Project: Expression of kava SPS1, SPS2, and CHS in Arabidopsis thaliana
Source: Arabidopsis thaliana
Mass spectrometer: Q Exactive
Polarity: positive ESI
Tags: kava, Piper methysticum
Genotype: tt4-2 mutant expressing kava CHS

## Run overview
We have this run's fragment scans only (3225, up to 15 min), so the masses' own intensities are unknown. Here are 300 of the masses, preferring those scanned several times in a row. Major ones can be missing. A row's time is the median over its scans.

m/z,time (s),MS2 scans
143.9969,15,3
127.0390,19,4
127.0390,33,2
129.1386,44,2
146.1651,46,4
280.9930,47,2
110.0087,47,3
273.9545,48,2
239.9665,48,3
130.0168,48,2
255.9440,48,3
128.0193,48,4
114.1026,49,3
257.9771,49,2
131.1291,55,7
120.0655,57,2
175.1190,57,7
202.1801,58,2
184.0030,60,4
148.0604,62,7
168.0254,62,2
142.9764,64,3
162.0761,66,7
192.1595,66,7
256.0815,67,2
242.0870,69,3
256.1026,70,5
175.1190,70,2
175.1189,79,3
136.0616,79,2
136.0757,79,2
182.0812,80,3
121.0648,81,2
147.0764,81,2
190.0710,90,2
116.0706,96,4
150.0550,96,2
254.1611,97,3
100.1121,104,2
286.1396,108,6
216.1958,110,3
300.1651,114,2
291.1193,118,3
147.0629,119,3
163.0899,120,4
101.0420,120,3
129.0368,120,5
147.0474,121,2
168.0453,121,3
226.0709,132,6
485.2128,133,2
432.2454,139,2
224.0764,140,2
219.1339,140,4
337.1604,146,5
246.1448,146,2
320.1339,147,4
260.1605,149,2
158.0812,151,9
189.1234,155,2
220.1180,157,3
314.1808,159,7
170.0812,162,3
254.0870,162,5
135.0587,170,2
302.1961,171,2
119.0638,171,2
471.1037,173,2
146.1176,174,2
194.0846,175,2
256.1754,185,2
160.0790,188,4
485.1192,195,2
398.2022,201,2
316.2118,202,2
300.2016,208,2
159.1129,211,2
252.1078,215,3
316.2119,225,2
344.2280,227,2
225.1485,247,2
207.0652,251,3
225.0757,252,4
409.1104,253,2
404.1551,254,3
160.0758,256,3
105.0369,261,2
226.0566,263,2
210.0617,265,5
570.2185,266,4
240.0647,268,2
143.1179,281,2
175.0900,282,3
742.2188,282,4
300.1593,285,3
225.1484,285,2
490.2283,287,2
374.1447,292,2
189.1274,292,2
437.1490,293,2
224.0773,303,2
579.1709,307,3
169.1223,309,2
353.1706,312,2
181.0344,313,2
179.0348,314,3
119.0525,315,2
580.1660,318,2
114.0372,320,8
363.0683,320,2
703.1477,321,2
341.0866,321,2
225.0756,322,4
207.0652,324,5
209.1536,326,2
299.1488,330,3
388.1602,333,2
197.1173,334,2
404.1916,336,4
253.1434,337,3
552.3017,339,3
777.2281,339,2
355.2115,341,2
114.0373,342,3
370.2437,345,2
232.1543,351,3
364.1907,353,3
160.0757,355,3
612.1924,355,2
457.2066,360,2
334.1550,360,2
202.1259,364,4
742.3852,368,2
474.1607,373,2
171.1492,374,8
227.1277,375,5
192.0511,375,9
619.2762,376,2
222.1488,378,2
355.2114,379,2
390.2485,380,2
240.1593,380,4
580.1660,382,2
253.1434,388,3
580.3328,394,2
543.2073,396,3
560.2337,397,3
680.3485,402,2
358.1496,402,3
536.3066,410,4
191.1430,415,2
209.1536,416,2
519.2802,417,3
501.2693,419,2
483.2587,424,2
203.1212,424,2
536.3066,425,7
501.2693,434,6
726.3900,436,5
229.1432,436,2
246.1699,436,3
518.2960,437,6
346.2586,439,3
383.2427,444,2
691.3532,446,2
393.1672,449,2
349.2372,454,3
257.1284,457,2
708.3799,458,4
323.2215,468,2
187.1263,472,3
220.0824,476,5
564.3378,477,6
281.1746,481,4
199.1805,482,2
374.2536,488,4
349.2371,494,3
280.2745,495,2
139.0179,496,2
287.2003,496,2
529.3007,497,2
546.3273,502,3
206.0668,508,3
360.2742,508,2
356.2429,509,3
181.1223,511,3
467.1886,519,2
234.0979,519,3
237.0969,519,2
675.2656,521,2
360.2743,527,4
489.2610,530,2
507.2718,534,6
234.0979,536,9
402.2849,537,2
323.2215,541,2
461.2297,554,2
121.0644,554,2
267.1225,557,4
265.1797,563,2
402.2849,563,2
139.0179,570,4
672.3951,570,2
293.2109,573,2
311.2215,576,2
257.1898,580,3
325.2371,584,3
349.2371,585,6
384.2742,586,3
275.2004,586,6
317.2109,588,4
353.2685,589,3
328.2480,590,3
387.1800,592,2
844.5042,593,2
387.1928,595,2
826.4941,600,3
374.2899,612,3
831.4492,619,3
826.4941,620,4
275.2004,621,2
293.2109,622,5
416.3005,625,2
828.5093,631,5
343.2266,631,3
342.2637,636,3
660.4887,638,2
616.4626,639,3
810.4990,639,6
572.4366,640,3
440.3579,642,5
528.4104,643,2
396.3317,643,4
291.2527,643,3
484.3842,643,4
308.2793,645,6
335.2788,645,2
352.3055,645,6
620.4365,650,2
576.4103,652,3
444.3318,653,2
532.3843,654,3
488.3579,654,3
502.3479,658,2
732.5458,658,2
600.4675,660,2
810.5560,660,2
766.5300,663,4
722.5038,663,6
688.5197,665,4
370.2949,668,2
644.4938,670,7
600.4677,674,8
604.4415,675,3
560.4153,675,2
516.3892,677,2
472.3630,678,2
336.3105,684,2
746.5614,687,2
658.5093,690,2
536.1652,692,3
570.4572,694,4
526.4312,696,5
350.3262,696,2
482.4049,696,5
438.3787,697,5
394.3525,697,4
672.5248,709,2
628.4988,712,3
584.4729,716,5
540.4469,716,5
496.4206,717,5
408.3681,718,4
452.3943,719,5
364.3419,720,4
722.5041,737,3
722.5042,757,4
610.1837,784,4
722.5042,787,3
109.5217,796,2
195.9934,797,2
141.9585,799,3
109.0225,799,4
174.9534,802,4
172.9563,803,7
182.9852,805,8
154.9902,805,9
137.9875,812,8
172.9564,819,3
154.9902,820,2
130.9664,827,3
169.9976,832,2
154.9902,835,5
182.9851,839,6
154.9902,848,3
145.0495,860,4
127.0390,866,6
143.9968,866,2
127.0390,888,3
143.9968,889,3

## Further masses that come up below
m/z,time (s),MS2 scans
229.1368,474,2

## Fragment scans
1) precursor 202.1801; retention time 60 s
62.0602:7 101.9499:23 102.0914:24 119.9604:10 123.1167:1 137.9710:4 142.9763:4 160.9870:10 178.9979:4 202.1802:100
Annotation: Tentatively 4-Hydroxy-1-(2-hydroxyethyl)-2,2,6,6-tetramethylpiperidine, CC1(C)CC(O)CC(C)(C)N1CCO (C11H23NO2, [M+H]+).

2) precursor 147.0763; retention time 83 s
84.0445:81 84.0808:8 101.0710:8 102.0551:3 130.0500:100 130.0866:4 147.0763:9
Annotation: C5H10N2O3, seen as [M+H]+. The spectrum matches Glutamine, N=C(O)CCC(N)C(=O)O (MSI level 2). A positional isomer or stereoisomer could give the same spectrum.
Peaks: 147.0763 C5H11N2O3+ precursor; 130.0500 C5H8NO3+ loss of NH3; 102.0551 C4H8NO2+ loss of CH3NO; 101.0710 C4H9N2O+ loss of CH2O2; 84.0445 C4H6NO+ loss of CH5NO2

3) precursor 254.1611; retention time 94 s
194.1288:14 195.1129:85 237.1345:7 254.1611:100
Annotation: [M+H]+ of C11H19N5O2; a weak lead is Verpacamide A, NC(N)=NCCCC1NC(=O)C2CCCN2C1=O or something close to it. Likely class: Carboxylic acids and derivatives.
Peaks: 254.1611 C11H20N5O2+ precursor; 237.1345 C11H17N4O2+ loss of NH3; 195.1129 C10H15N2O2+ loss of CH5N3; 194.1288 C10H16N3O+ loss of CH4N2O

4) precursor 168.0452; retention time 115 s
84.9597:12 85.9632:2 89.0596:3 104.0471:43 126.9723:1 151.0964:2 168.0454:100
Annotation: [M+Na]+ of C6H11NOS, probably 5-methylsulfinylpentyl nitrile, C[S+]([O-])CCCCC#N.
Peaks: 168.0454 C6H11NNaOS+ precursor; 104.0471 C5H7NNa+ loss of CH4OS
Candidates for C6H11NOS [M+Na]+, with the chance of each: 5-methylsulfinylpentyl nitrile, C[S+]([O-])CCCCC#N (75%); none of these (25%)

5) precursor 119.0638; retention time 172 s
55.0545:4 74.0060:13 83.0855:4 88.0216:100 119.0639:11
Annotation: Tentatively 1,1,3-Trimethyl-2-thiourea, CNC(=S)N(C)C (C4H10N2S, [M+H]+).
Peaks: 119.0639 C4H11N2S+ precursor; 88.0216 C3H6NS+ loss of CH5N; 74.0060 C2H4NS+ loss of C2H7N; 55.0545 C4H7+ loss of H4N2S
Candidates for C4H10N2S [M+H]+, with the chance of each: 1,1,3-Trimethyl-2-thiourea, CNC(=S)N(C)C (60%); none of these (40%)

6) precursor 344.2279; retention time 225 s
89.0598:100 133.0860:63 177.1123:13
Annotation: [M+NH4]+ of C14H30O8, probably heptaethylene glycol, OCCOCCOCCOCCOCCOCCOCCO.
Peaks: 177.1123 C8H17O4+; 133.0860 C6H13O3+; 89.0598 C4H9O2+
Candidates for C14H30O8 [M+NH4]+, with the chance of each: heptaethylene glycol, OCCOCCOCCOCCOCCOCCOCCO (82%); none of these (18%)

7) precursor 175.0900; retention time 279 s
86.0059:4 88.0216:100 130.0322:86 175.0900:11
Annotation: Tentatively N,N-dimethylmorpholine-4-carbothioamide, CN(C)C(=S)N1CCOCC1 (C7H14N2OS, [M+H]+).
Peaks: 175.0900 C7H15N2OS+ precursor; 130.0322 C5H8NOS+ loss of C2H7N; 88.0216 C3H6NS+ loss of C4H9NO
Candidates for C7H14N2OS [M+H]+, with the chance of each: N,N-dimethylmorpholine-4-carbothioamide, CN(C)C(=S)N1CCOCC1 (60%); none of these (40%)

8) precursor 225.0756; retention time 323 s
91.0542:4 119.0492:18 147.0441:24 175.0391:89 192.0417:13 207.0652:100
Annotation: C11H12O5, seen as [M+H]+. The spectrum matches Sinapic acid, COc1cc(C=CC(=O)O)cc(OC)c1O (MSI level 2). Isomers are not excluded.
Peaks: 207.0652 C11H11O4+ loss of H2O; 192.0417 C10H8O4+•; 175.0391 C10H7O3+; 147.0441 C9H7O2+ coumaroyl acylium; 119.0492 C8H7O+ loss of C3H6O4; 91.0542 C7H7+ benzyl/tropylium

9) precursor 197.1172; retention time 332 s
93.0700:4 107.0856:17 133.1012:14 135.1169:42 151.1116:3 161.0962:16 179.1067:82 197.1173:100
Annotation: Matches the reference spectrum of Loliolide. Formula C11H16O3, ion [M+H]+, structure CC1(C)CC(O)CC2(C)OC(=O)C=C12. Regioisomers cannot be ruled out by MS2.
Peaks: 197.1173 C11H17O3+ precursor; 179.1067 C11H15O2+ loss of H2O; 161.0962 C11H13O+ loss of 2 H2O; 151.1116 C10H15O+ loss of CH2O2; 135.1169 C10H15+ loss of CH2O3; 133.1012 C10H13+ loss of CH2O2 + H2O; 107.0856 C8H11+ loss of C3H6O3; 93.0700 C7H9+ loss of C4H8O3

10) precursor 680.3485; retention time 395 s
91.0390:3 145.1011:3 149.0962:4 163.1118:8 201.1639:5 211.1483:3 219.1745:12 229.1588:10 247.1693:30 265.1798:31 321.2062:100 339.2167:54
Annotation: [M+NH4]+ of C31H50O15; a weak lead is CCC=CCC1C(=O)C=CC1CCCCCC(=O)OCC(O)COC1OC(COC2OC(CO)C(O)C(O)C2O)C(O)C(O)C1O or something close to it. Likely class: Fatty Acyls.
Peaks: 339.2167 C19H31O5+; 321.2062 C19H29O4+; 265.1798 C16H25O3+; 247.1693 C16H23O2+; 229.1588 C16H21O+; 219.1745 C15H23O+; 201.1639 C15H21+; 163.1118 C11H15O+; 149.0962 C10H13O+
Candidates for C31H50O15 [M+NH4]+, with the chance of each: CCC=CCC1C(=O)C=CC1CCCCCC(=O)OCC(O)COC1OC(COC2OC(CO)C(O)C(O)C2O)C(O)C(O)C1O (38%); none of these (62%)

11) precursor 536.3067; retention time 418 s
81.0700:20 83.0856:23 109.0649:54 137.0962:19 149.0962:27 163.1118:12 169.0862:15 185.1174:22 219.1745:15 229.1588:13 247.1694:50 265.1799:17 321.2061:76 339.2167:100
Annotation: Tentatively the lipid MGMG 16:3;O2 (C25H42O11, [M+NH4]+).
Peaks: 339.2167 C19H31O5+ loss of C6H15NO6; 265.1799 C16H25O3+; 247.1694 C16H23O2+; 229.1588 C16H21O+; 219.1745 C15H23O+; 185.1174 C10H17O3+; 169.0862 C9H13O3+; 163.1118 C11H15O+; 149.0962 C10H13O+; 137.0962 C9H13O+; 109.0649 C7H9O+; 83.0856 C6H11+; 81.0700 C6H9+

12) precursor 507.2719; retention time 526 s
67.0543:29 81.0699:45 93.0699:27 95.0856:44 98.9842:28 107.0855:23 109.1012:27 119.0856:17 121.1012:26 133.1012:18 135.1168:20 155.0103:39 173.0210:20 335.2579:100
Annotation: [M+H]+ of LPG 18:3, C24H43O9P.
Peaks: 335.2579 C21H35O3+ loss of C3H9O6P; 173.0210 C3H10O6P+; 155.0103 C3H8O5P+; 135.1168 C10H15+; 133.1012 C10H13+; 121.1012 C9H13+; 119.0856 C9H11+; 109.1012 C8H13+; 107.0855 C8H11+; 98.9842 H4O4P+; 95.0856 C7H11+; 93.0699 C7H9+; 81.0699 C6H9+; 67.0543 C5H7+

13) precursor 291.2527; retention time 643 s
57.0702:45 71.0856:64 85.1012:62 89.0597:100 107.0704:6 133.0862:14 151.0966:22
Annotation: [M+H]+ of C16H34O4; a weak lead is 2-[2-(2-decoxyethoxy)ethoxy]ethanol, CCCCCCCCCCOCCOCCOCCO or something close to it. Likely class: Organooxygen compounds.
Peaks: 151.0966 C6H15O4+ loss of C10H20; 107.0704 C4H11O3+ loss of C12H24O; 85.1012 C6H13+; 71.0856 C5H11+; 57.0702 C4H9+

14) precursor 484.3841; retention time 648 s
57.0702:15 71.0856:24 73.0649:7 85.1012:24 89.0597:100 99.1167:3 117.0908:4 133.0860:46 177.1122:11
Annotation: [M+NH4]+ of C24H50O8; a weak lead is CCCCCCCCCCOCCOCCOCCOCCOCCOCCOCCO or something close to it. Likely class: Organooxygen compounds.
Peaks: 177.1122 C8H17O4+; 133.0860 C6H13O3+; 117.0908 C6H13O2+; 89.0597 C4H9O2+; 85.1012 C6H13+; 73.0649 C4H9O+; 71.0856 C5H11+; 57.0702 C4H9+

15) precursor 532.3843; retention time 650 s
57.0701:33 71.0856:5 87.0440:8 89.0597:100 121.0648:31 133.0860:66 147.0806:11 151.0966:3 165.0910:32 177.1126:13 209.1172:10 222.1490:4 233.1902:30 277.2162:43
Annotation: [M+NH4]+ of C28H50O8, probably CC(C)(C)CC(C)(C)c1ccc(OCCOCCOCCOCCOCCOCCOCCO)cc1.
Peaks: 277.2162 C18H29O2+; 233.1902 C16H25O+; 209.1172 C12H17O3+; 165.0910 C10H13O2+; 147.0806 C10H11O+; 121.0648 C8H9O+; 87.0440 C4H7O2+; 71.0856 C5H11+; 57.0701 C4H9+
Candidates for C28H50O8 [M+NH4]+, with the chance of each: CC(C)(C)CC(C)(C)c1ccc(OCCOCCOCCOCCOCCOCCOCCO)cc1 (78%); none of these (22%)

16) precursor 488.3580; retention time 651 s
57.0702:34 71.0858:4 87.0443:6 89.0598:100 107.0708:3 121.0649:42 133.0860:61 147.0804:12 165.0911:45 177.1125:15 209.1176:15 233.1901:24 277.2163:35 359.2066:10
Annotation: [M+NH4]+ of C26H46O7, probably CC(C)(C)CC(C)(C)c1ccc(OCCOCCOCCOCCOCCOCCO)cc1.
Peaks: 359.2066 C18H31O7+ loss of C8H19N; 233.1901 C16H25O+; 209.1176 C12H17O3+; 165.0911 C10H13O2+; 147.0804 C10H11O+; 121.0649 C8H9O+; 87.0443 C4H7O2+; 57.0702 C4H9+
Candidates for C26H46O7 [M+NH4]+, with the chance of each: CC(C)(C)CC(C)(C)c1ccc(OCCOCCOCCOCCOCCOCCO)cc1 (77%); none of these (23%)

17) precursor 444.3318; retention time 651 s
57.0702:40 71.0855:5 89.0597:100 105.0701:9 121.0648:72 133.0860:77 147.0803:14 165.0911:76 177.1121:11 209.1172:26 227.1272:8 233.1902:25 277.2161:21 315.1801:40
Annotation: [M+NH4]+ of C24H42O6, probably CC(C)(C)CC(C)(C)c1ccc(OCCOCCOCCOCCOCCO)cc1.
Peaks: 315.1801 C16H27O6+ loss of C8H19N; 233.1902 C16H25O+; 227.1272 C12H19O4+; 209.1172 C12H17O3+; 165.0911 C10H13O2+; 147.0803 C10H11O+; 121.0648 C8H9O+; 105.0701 C8H9+; 71.0855 C5H11+; 57.0702 C4H9+
Candidates for C24H42O6 [M+NH4]+, with the chance of each: CC(C)(C)CC(C)(C)c1ccc(OCCOCCOCCOCCOCCO)cc1 (76%); none of these (24%)

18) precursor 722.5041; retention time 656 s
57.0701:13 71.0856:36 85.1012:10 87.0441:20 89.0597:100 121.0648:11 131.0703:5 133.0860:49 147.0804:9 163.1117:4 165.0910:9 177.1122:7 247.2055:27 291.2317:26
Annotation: [M+NH4]+ of C37H68O12; a weak lead is CCCCCCCCCc1ccc(OCCOCCOCCOCCOCCOCCOCCOCCOCCOCCOCCO)cc1 or something close to it.
Peaks: 291.2317 C19H31O2+; 247.2055 C17H27O+; 177.1122 C8H17O4+; 165.0910 C10H13O2+; 163.1117 C11H15O+; 147.0804 C10H11O+; 133.0860 C6H13O3+; 131.0703 C6H11O3+; 121.0648 C8H9O+; 89.0597 C4H9O2+; 87.0441 C4H7O2+; 85.1012 C6H13+; 71.0856 C5H11+; 57.0701 C4H9+
Candidates for C37H68O12 [M+NH4]+, with the chance of each: CCCCCCCCCc1ccc(OCCOCCOCCOCCOCCOCCOCCOCCOCCOCCOCCO)cc1 (20%); CCCCCCC(C)(C)c1ccc(OCCOCCOCCOCCOCCOCCOCCOCCOCCOCCOCCO)cc1 (11%); CCC(C)CCC(CC)c1ccc(OCCOCCOCCOCCOCCOCCOCCOCCOCCOCCOCCO)cc1 (6%); none of these (63%)

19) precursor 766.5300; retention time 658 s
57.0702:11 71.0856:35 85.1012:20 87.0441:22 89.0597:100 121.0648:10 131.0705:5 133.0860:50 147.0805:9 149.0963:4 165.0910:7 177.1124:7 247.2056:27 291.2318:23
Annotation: [M+NH4]+ of C39H72O13; a weak lead is CCCCCCCCCc1ccc(OCCOCCOCCOCCOCCOCCOCCOCCOCCOCCOCCOCCO)cc1 or something close to it.
Peaks: 291.2318 C19H31O2+; 247.2056 C17H27O+; 177.1124 C8H17O4+; 165.0910 C10H13O2+; 149.0963 C10H13O+; 147.0805 C10H11O+; 133.0860 C6H13O3+; 131.0705 C6H11O3+; 121.0648 C8H9O+; 89.0597 C4H9O2+; 87.0441 C4H7O2+; 85.1012 C6H13+; 71.0856 C5H11+; 57.0702 C4H9+
Candidates for C39H72O13 [M+NH4]+, with the chance of each: CCCCCCCCCc1ccc(OCCOCCOCCOCCOCCOCCOCCOCCOCCOCCOCCOCCO)cc1 (34%); CCCCCCC(C)(C)c1ccc(OCCOCCOCCOCCOCCOCCOCCOCCOCCOCCOCCOCCO)cc1 (10%); CCC(C)CCC(CC)c1ccc(OCCOCCOCCOCCOCCOCCOCCOCCOCCOCCOCCOCCO)cc1 (6%); CCCCC(CCCC)c1ccc(OCCOCCOCCOCCOCCOCCOCCOCCOCCOCCOCCOCCO)cc1 (3%); none of these (47%)

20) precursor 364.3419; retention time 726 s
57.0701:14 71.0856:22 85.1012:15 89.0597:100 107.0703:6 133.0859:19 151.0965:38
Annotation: [M+NH4]+ of C20H42O4; a weak lead is 2-[2-(2-tetradecoxyethoxy)ethoxy]ethanol, CCCCCCCCCCCCCCOCCOCCOCCO or something close to it.
Peaks: 151.0965 C6H15O4+; 107.0703 C4H11O3+; 85.1012 C6H13+; 71.0856 C5H11+; 57.0701 C4H9+

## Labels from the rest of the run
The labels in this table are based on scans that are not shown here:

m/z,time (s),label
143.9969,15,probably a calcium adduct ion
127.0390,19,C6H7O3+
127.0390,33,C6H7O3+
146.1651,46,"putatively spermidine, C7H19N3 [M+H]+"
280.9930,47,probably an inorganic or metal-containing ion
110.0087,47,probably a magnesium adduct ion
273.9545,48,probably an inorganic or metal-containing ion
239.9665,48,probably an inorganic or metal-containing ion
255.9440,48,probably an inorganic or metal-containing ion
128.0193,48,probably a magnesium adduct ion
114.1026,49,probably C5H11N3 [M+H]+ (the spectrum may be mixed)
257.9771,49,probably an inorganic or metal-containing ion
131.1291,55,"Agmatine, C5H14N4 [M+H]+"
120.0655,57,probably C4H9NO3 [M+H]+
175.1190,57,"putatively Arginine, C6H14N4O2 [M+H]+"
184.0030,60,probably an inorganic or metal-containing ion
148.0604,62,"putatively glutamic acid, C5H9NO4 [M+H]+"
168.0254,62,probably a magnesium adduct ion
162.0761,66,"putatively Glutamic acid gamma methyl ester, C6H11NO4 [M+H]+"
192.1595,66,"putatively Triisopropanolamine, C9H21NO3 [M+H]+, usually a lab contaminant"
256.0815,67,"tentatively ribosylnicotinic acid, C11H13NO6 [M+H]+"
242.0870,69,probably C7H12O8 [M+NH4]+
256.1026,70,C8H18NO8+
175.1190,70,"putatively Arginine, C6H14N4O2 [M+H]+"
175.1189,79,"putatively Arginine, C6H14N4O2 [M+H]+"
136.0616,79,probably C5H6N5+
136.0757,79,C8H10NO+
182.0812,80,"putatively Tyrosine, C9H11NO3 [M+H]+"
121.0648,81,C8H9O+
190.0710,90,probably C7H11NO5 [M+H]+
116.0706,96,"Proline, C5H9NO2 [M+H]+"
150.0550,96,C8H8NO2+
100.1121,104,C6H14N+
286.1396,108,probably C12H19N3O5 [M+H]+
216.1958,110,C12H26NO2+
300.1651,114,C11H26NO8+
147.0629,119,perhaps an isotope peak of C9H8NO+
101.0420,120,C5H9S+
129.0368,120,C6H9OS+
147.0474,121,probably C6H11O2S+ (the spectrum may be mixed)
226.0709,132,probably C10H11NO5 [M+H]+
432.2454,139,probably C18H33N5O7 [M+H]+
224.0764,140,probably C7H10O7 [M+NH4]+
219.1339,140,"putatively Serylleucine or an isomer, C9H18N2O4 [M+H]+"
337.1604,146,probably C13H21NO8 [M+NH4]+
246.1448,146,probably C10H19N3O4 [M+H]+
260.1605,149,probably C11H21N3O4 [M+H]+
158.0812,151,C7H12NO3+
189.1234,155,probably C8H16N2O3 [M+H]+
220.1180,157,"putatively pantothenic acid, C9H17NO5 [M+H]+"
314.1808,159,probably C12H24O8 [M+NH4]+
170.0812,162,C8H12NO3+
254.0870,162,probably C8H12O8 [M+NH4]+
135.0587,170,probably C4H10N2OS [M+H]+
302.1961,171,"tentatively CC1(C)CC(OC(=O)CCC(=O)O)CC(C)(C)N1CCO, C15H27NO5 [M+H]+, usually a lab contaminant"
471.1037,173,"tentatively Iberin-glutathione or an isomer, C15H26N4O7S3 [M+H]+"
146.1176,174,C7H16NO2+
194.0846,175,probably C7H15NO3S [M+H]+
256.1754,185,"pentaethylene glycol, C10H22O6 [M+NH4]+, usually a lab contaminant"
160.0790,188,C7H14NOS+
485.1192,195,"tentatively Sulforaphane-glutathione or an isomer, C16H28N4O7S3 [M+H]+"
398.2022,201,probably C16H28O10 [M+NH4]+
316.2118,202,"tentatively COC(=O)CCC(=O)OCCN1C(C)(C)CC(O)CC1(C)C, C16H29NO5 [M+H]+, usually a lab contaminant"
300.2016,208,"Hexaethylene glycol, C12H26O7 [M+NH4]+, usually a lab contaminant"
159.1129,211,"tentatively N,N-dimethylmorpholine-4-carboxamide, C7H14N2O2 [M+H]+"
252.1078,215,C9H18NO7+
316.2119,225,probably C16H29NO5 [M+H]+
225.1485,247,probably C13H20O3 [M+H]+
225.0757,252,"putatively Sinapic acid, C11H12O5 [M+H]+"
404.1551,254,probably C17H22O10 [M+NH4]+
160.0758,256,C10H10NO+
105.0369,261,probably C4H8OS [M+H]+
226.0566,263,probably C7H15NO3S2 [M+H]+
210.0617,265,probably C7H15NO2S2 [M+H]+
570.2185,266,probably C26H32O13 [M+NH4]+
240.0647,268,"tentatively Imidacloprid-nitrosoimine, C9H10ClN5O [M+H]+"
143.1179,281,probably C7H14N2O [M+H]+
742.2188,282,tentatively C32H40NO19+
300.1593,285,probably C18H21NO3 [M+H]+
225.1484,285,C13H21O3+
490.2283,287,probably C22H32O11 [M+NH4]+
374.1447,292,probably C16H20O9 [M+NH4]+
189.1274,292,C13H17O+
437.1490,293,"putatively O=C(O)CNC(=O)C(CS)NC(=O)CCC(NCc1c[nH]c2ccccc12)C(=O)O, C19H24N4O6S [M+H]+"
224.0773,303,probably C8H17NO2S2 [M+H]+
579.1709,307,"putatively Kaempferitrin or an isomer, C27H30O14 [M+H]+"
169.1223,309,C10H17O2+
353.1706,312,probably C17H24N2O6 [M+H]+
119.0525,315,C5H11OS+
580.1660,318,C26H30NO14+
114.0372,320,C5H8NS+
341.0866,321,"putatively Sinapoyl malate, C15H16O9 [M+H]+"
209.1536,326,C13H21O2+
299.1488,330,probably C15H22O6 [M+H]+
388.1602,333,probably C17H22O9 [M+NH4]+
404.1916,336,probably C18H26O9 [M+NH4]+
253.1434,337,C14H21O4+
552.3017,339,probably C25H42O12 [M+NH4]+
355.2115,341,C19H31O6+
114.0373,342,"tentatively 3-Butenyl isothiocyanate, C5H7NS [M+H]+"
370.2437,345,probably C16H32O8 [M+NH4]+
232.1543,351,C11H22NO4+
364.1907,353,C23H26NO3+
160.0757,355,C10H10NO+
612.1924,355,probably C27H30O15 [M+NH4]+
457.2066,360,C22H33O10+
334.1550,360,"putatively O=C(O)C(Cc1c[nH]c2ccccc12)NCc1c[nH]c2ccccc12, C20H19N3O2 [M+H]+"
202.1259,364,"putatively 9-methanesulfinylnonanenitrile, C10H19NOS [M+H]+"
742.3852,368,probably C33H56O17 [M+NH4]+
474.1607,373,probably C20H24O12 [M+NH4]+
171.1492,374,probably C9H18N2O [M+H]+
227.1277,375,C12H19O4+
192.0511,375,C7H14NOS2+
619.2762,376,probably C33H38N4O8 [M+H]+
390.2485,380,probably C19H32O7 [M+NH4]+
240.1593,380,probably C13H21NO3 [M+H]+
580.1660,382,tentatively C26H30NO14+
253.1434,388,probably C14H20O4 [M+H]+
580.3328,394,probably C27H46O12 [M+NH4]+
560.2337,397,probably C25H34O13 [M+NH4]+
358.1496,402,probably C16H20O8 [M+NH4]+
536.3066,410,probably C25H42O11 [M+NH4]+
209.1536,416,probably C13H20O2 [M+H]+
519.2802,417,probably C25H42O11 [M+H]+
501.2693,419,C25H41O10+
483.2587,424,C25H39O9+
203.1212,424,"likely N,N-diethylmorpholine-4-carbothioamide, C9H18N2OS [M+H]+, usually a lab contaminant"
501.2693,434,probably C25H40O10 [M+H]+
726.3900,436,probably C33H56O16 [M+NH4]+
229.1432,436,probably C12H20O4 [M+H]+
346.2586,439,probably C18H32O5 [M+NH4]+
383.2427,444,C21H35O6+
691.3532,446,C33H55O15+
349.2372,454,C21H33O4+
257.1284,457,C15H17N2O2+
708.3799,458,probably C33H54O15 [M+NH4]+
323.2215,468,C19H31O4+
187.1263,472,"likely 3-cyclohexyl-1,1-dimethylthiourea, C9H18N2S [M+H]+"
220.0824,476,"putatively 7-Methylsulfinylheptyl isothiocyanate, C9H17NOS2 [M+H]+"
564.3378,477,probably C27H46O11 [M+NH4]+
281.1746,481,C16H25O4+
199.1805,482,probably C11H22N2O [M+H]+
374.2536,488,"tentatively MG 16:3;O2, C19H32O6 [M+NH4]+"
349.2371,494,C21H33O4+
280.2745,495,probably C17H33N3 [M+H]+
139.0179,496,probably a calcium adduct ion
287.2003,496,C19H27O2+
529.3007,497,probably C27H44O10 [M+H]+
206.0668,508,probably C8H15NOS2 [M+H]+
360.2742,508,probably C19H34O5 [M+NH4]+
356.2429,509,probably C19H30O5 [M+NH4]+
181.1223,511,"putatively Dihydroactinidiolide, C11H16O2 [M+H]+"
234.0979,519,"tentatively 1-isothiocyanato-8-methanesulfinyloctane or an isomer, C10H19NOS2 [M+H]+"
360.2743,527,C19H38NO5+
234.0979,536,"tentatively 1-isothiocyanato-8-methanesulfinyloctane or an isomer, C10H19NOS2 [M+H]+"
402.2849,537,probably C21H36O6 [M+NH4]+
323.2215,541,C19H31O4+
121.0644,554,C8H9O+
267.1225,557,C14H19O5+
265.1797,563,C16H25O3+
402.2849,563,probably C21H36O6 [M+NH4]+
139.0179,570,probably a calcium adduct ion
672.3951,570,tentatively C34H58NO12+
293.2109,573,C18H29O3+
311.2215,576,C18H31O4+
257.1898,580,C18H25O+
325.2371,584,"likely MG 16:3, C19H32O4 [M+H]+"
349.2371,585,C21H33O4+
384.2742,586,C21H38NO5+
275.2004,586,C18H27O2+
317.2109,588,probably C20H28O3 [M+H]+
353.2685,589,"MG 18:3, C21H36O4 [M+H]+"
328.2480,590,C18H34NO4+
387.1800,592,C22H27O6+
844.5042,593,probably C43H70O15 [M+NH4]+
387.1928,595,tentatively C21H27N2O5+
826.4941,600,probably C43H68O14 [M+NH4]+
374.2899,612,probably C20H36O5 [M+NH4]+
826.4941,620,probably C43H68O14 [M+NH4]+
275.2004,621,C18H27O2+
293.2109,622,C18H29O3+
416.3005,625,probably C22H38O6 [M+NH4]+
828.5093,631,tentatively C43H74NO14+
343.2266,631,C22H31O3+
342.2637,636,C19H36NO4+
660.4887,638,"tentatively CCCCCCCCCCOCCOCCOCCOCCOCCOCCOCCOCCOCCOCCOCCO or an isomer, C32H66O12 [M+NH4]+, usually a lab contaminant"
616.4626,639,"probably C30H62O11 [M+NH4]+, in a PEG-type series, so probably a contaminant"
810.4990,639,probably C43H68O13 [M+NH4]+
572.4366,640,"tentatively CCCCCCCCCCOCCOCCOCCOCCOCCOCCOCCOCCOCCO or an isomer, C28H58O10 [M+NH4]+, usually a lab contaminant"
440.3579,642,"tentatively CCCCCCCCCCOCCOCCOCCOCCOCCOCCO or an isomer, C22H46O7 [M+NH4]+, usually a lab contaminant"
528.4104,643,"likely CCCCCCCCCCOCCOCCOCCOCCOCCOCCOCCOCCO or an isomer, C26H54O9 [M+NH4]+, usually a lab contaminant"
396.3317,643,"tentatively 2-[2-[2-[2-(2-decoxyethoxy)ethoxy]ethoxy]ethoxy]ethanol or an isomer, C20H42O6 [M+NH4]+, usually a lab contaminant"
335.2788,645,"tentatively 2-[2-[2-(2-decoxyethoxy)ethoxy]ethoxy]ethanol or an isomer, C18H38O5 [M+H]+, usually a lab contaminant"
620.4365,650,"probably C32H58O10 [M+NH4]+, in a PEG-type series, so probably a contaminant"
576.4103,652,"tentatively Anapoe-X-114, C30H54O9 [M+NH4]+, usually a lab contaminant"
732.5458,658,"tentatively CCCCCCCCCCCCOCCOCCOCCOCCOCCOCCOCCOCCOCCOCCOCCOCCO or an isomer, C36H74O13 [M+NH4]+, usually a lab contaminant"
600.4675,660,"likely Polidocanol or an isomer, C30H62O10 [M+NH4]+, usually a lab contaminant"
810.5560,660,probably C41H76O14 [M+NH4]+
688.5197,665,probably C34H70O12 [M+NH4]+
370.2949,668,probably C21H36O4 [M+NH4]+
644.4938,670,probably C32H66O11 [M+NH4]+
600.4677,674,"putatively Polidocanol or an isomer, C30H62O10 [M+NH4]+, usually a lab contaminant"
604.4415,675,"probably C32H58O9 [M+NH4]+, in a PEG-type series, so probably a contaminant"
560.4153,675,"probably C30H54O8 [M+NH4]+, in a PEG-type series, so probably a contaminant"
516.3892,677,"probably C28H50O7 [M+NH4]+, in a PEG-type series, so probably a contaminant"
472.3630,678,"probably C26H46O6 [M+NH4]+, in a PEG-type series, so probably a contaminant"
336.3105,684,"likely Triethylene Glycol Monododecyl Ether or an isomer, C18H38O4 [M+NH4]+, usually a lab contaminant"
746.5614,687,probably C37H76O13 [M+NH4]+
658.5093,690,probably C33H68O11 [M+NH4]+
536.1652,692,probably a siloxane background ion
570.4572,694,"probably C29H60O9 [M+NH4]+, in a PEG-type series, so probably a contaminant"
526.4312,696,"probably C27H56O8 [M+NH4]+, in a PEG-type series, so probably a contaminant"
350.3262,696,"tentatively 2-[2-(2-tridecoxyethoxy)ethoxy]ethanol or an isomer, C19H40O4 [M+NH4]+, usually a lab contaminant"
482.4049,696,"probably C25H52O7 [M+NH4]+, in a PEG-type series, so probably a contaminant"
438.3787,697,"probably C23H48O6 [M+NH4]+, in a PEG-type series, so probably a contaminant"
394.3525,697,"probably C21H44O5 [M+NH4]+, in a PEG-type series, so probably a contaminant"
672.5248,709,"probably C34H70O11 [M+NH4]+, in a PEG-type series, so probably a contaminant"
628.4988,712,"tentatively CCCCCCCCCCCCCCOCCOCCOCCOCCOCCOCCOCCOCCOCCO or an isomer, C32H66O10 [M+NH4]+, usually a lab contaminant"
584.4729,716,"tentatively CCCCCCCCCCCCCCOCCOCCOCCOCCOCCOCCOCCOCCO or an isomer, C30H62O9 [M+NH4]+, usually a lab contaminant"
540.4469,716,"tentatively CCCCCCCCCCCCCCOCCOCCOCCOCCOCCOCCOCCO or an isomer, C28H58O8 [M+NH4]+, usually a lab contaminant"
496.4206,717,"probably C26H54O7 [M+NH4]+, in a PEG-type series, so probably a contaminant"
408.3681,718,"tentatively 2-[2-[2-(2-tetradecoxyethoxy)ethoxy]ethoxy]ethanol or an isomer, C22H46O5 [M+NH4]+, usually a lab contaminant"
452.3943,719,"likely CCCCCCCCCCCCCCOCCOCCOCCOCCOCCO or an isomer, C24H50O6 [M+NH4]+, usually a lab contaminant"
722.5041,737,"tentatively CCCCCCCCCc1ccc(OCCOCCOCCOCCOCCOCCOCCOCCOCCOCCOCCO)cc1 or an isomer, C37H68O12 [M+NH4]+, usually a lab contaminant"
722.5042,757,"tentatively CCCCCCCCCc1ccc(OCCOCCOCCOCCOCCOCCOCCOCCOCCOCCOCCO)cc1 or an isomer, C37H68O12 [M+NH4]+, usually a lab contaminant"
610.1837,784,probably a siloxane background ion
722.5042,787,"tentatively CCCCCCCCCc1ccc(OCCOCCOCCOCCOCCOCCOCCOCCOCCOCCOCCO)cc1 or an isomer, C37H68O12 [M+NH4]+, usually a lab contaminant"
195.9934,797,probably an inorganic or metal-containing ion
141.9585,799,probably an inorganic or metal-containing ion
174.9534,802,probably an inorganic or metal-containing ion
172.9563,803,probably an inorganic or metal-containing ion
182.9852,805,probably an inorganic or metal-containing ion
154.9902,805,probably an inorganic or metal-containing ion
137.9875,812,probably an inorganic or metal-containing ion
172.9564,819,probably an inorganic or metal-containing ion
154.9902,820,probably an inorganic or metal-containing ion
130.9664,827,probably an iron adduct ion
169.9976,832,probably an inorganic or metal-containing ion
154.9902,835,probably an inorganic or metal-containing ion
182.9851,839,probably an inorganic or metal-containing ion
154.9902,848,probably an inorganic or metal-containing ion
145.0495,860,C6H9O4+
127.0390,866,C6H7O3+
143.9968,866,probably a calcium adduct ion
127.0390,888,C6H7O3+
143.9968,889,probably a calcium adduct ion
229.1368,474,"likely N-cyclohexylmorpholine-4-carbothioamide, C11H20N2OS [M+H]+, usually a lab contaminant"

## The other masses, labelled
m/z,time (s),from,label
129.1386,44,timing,probably [M+H-NH3]+ of the molecule that gives 146.1651 (putatively spermidine)
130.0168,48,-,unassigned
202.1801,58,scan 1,"tentatively 4-Hydroxy-1-(2-hydroxyethyl)-2,2,6,6-tetramethylpiperidine, C11H23NO2 [M+H]+, usually a lab contaminant"
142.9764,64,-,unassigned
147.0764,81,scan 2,"putatively Glutamine, C5H10N2O3 [M+H]+"
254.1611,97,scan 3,"tentatively Verpacamide A or an isomer, C11H19N5O2 [M+H]+"
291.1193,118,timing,probably [2M+H]+ of the molecule that gives 168.0453 (likely 5-methylsulfinylpentyl nitrile)
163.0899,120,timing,probably [M+NH4]+ of the molecule that gives 168.0453 (likely 5-methylsulfinylpentyl nitrile)
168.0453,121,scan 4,"likely 5-methylsulfinylpentyl nitrile, C6H11NOS [M+Na]+"
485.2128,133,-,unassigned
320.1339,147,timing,probably [M+H]+ of the molecule that gives 337.1604 (C13H21NO8)
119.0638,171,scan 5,"tentatively 1,1,3-Trimethyl-2-thiourea, C4H10N2S [M+H]+"
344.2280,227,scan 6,"likely heptaethylene glycol, C14H30O8 [M+NH4]+, usually a lab contaminant"
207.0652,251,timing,probably [M+H-H2O]+ of the molecule that gives 225.0757 (putatively Sinapic acid)
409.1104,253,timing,probably [M+Na]+ of the molecule that gives 404.1551 (C17H22O10)
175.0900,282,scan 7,"tentatively N,N-dimethylmorpholine-4-carbothioamide, C7H14N2OS [M+H]+"
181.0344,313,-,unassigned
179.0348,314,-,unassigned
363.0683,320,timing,probably [M+Na]+ of the molecule that gives 341.0866 (putatively Sinapoyl malate)
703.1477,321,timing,probably [2M+Na]+ of the molecule that gives 341.0866 (putatively Sinapoyl malate)
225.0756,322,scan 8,"putatively Sinapic acid, C11H12O5 [M+H]+"
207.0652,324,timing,probably [M+H-H2O]+ of the molecule that gives 225.0756 (putatively Sinapic acid)
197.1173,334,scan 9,"putatively Loliolide, C11H16O3 [M+H]+"
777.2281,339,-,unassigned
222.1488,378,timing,probably [M+H-H2O]+ of the molecule that gives 240.1593 (C13H21NO3)
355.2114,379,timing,probably [M+H-H2O]+ of the molecule that gives 390.2485 (C19H32O7)
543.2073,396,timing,probably [M+H]+ of the molecule that gives 560.2337 (C25H34O13)
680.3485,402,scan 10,"tentatively CCC=CCC1C(=O)C=CC1CCCCCC(=O)OCC(O)COC1OC(COC2OC(CO)C(O)C(O)C2O)C(O)C(O)C1O or an isomer, C31H50O15 [M+NH4]+"
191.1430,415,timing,probably [M+H-H2O]+ of the molecule that gives 209.1536 (C13H20O2)
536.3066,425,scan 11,"tentatively MGMG 16:3;O2, C25H42O11 [M+NH4]+"
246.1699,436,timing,probably [M+NH4]+ of the molecule that gives 229.1432 (C12H20O4)
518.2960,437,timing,probably [M+NH4]+ of the molecule that gives 501.2693 (C25H40O10)
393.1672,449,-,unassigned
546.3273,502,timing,probably [M+NH4]+ of the molecule that gives 529.3007 (C27H44O10)
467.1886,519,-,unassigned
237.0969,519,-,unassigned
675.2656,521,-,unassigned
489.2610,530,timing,probably [M+H-H2O]+ of the molecule that gives 507.2718 (LPG 18:3)
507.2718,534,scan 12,"LPG 18:3, C24H43O9P [M+H]+"
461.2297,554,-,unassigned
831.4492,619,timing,probably [M+Na]+ of the molecule that gives 826.4941 (C43H68O14)
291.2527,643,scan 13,"tentatively 2-[2-(2-decoxyethoxy)ethoxy]ethanol or an isomer, C16H34O4 [M+H]+, usually a lab contaminant"
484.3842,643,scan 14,"tentatively CCCCCCCCCCOCCOCCOCCOCCOCCOCCOCCO or an isomer, C24H50O8 [M+NH4]+, usually a lab contaminant"
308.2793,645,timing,"probably [M+NH4]+ of the molecule that gives 291.2527 (tentatively 2-[2-(2-decoxyethoxy)ethoxy]ethanol or an isomer), usually a lab contaminant"
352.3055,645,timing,"probably [M+NH4]+ of the molecule that gives 335.2788 (C18H38O5), usually a lab contaminant"
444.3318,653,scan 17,"likely CC(C)(C)CC(C)(C)c1ccc(OCCOCCOCCOCCOCCO)cc1, C24H42O6 [M+NH4]+, usually a lab contaminant"
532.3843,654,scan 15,"likely CC(C)(C)CC(C)(C)c1ccc(OCCOCCOCCOCCOCCOCCOCCO)cc1, C28H50O8 [M+NH4]+, usually a lab contaminant"
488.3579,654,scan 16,"likely CC(C)(C)CC(C)(C)c1ccc(OCCOCCOCCOCCOCCOCCO)cc1, C26H46O7 [M+NH4]+, usually a lab contaminant"
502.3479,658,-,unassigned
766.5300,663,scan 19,"tentatively CCCCCCCCCc1ccc(OCCOCCOCCOCCOCCOCCOCCOCCOCCOCCOCCOCCO)cc1 or an isomer, C39H72O13 [M+NH4]+, usually a lab contaminant"
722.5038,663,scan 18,"tentatively CCCCCCCCCc1ccc(OCCOCCOCCOCCOCCOCCOCCOCCOCCOCCOCCO)cc1 or an isomer, C37H68O12 [M+NH4]+, usually a lab contaminant"
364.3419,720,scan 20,"tentatively 2-[2-(2-tetradecoxyethoxy)ethoxy]ethanol or an isomer, C20H42O4 [M+NH4]+, usually a lab contaminant"
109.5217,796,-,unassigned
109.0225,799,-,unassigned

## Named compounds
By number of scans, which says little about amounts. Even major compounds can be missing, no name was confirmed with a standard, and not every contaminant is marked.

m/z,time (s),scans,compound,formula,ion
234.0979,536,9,tentatively 1-isothiocyanato-8-methanesulfinyloctane or an isomer,C10H19NOS2,[M+H]+
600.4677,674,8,"putatively Polidocanol or an isomer, usually a lab contaminant",C30H62O10,[M+NH4]+
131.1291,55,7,Agmatine,C5H14N4,[M+H]+
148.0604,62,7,putatively glutamic acid,C5H9NO4,[M+H]+
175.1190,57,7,putatively Arginine,C6H14N4O2,[M+H]+
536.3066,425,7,tentatively MGMG 16:3;O2,C25H42O11,[M+NH4]+
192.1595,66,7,"putatively Triisopropanolamine, usually a lab contaminant",C9H21NO3,[M+H]+
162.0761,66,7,putatively Glutamic acid gamma methyl ester,C6H11NO4,[M+H]+
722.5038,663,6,"tentatively CCCCCCCCCc1ccc(OCCOCCOCCOCCOCCOCCOCCOCCOCCOCCOCCO)cc1 or an isomer, usually a lab contaminant",C37H68O12,[M+NH4]+
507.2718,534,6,LPG 18:3,C24H43O9P,[M+H]+
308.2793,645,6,"tentatively 2-[2-(2-decoxyethoxy)ethoxy]ethanol or an isomer, usually a lab contaminant",C16H34O4,probably [M+NH4]+
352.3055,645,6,"tentatively 2-[2-[2-(2-decoxyethoxy)ethoxy]ethoxy]ethanol or an isomer, usually a lab contaminant",C18H38O5,probably [M+NH4]+
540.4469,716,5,"tentatively CCCCCCCCCCCCCCOCCOCCOCCOCCOCCOCCOCCO or an isomer, usually a lab contaminant",C28H58O8,[M+NH4]+
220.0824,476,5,putatively 7-Methylsulfinylheptyl isothiocyanate,C9H17NOS2,[M+H]+
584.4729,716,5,"tentatively CCCCCCCCCCCCCCOCCOCCOCCOCCOCCOCCOCCOCCO or an isomer, usually a lab contaminant",C30H62O9,[M+NH4]+
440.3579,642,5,"tentatively CCCCCCCCCCOCCOCCOCCOCCOCCOCCO or an isomer, usually a lab contaminant",C22H46O7,[M+NH4]+
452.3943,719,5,"likely CCCCCCCCCCCCCCOCCOCCOCCOCCOCCO or an isomer, usually a lab contaminant",C24H50O6,[M+NH4]+
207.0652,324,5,putatively Sinapic acid,C11H12O5,probably [M+H-H2O]+
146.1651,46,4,putatively spermidine,C7H19N3,[M+H]+
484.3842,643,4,"tentatively CCCCCCCCCCOCCOCCOCCOCCOCCOCCOCCO or an isomer, usually a lab contaminant",C24H50O8,[M+NH4]+
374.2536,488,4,tentatively MG 16:3;O2,C19H32O6,[M+NH4]+
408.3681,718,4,"tentatively 2-[2-[2-(2-tetradecoxyethoxy)ethoxy]ethoxy]ethanol or an isomer, usually a lab contaminant",C22H46O5,[M+NH4]+
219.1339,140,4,putatively Serylleucine or an isomer,C9H18N2O4,[M+H]+
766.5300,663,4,"tentatively CCCCCCCCCc1ccc(OCCOCCOCCOCCOCCOCCOCCOCCOCCOCCOCCOCCO)cc1 or an isomer, usually a lab contaminant",C39H72O13,[M+NH4]+
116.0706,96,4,Proline,C5H9NO2,[M+H]+
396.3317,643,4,"tentatively 2-[2-[2-[2-(2-decoxyethoxy)ethoxy]ethoxy]ethoxy]ethanol or an isomer, usually a lab contaminant",C20H42O6,[M+NH4]+
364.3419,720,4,"tentatively 2-[2-(2-tetradecoxyethoxy)ethoxy]ethanol or an isomer, usually a lab contaminant",C20H42O4,[M+NH4]+
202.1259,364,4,putatively 9-methanesulfinylnonanenitrile,C10H19NOS,[M+H]+
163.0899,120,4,likely 5-methylsulfinylpentyl nitrile,C6H11NOS,probably [M+NH4]+
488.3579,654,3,"likely CC(C)(C)CC(C)(C)c1ccc(OCCOCCOCCOCCOCCOCCO)cc1, usually a lab contaminant",C26H46O7,[M+NH4]+
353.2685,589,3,MG 18:3,C21H36O4,[M+H]+
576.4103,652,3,"tentatively Anapoe-X-114, usually a lab contaminant",C30H54O9,[M+NH4]+
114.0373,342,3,tentatively 3-Butenyl isothiocyanate,C5H7NS,[M+H]+
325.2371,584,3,likely MG 16:3,C19H32O4,[M+H]+
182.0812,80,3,putatively Tyrosine,C9H11NO3,[M+H]+
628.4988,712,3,"tentatively CCCCCCCCCCCCCCOCCOCCOCCOCCOCCOCCOCCOCCOCCO or an isomer, usually a lab contaminant",C32H66O10,[M+NH4]+
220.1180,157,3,putatively pantothenic acid,C9H17NO5,[M+H]+
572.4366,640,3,"tentatively CCCCCCCCCCOCCOCCOCCOCCOCCOCCOCCOCCOCCO or an isomer, usually a lab contaminant",C28H58O10,[M+NH4]+
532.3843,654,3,"likely CC(C)(C)CC(C)(C)c1ccc(OCCOCCOCCOCCOCCOCCOCCO)cc1, usually a lab contaminant",C28H50O8,[M+NH4]+
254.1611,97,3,tentatively Verpacamide A or an isomer,C11H19N5O2,[M+H]+
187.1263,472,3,"likely 3-cyclohexyl-1,1-dimethylthiourea",C9H18N2S,[M+H]+
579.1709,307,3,putatively Kaempferitrin or an isomer,C27H30O14,[M+H]+
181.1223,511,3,putatively Dihydroactinidiolide,C11H16O2,[M+H]+
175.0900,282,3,"tentatively N,N-dimethylmorpholine-4-carbothioamide",C7H14N2OS,[M+H]+
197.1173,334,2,putatively Loliolide,C11H16O3,[M+H]+
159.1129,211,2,"tentatively N,N-dimethylmorpholine-4-carboxamide",C7H14N2O2,[M+H]+
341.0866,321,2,putatively Sinapoyl malate,C15H16O9,[M+H]+
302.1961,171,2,"tentatively CC1(C)CC(OC(=O)CCC(=O)O)CC(C)(C)N1CCO, usually a lab contaminant",C15H27NO5,[M+H]+
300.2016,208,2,"Hexaethylene glycol, usually a lab contaminant",C12H26O7,[M+NH4]+
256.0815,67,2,tentatively ribosylnicotinic acid,C11H13NO6,[M+H]+
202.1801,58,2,"tentatively 4-Hydroxy-1-(2-hydroxyethyl)-2,2,6,6-tetramethylpiperidine, usually a lab contaminant",C11H23NO2,[M+H]+
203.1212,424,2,"likely N,N-diethylmorpholine-4-carbothioamide, usually a lab contaminant",C9H18N2OS,[M+H]+
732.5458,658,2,"tentatively CCCCCCCCCCCCOCCOCCOCCOCCOCCOCCOCCOCCOCCOCCOCCOCCO or an isomer, usually a lab contaminant",C36H74O13,[M+NH4]+
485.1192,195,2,tentatively Sulforaphane-glutathione or an isomer,C16H28N4O7S3,[M+H]+
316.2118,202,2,"tentatively COC(=O)CCC(=O)OCCN1C(C)(C)CC(O)CC1(C)C, usually a lab contaminant",C16H29NO5,[M+H]+
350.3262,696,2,"tentatively 2-[2-(2-tridecoxyethoxy)ethoxy]ethanol or an isomer, usually a lab contaminant",C19H40O4,[M+NH4]+
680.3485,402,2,tentatively CCC=CCC1C(=O)C=CC1CCCCCC(=O)OCC(O)COC1OC(COC2OC(CO)C(O)C(O)C2O)C(O)C(O)C1O or an isomer,C31H50O15,[M+NH4]+
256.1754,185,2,"pentaethylene glycol, usually a lab contaminant",C10H22O6,[M+NH4]+
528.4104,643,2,"likely CCCCCCCCCCOCCOCCOCCOCCOCCOCCOCCOCCO or an isomer, usually a lab contaminant",C26H54O9,[M+NH4]+
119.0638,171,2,"tentatively 1,1,3-Trimethyl-2-thiourea",C4H10N2S,[M+H]+
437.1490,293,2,putatively O=C(O)CNC(=O)C(CS)NC(=O)CCC(NCc1c[nH]c2ccccc12)C(=O)O,C19H24N4O6S,[M+H]+
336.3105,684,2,"likely Triethylene Glycol Monododecyl Ether or an isomer, usually a lab contaminant",C18H38O4,[M+NH4]+
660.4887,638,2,"tentatively CCCCCCCCCCOCCOCCOCCOCCOCCOCCOCCOCCOCCOCCOCCO or an isomer, usually a lab contaminant",C32H66O12,[M+NH4]+
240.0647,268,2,tentatively Imidacloprid-nitrosoimine,C9H10ClN5O,[M+H]+
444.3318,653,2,"likely CC(C)(C)CC(C)(C)c1ccc(OCCOCCOCCOCCOCCO)cc1, usually a lab contaminant",C24H42O6,[M+NH4]+
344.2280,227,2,"likely heptaethylene glycol, usually a lab contaminant",C14H30O8,[M+NH4]+
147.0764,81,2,putatively Glutamine,C5H10N2O3,[M+H]+
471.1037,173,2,tentatively Iberin-glutathione or an isomer,C15H26N4O7S3,[M+H]+
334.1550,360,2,putatively O=C(O)C(Cc1c[nH]c2ccccc12)NCc1c[nH]c2ccccc12,C20H19N3O2,[M+H]+
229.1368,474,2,"likely N-cyclohexylmorpholine-4-carbothioamide, usually a lab contaminant",C11H20N2OS,[M+H]+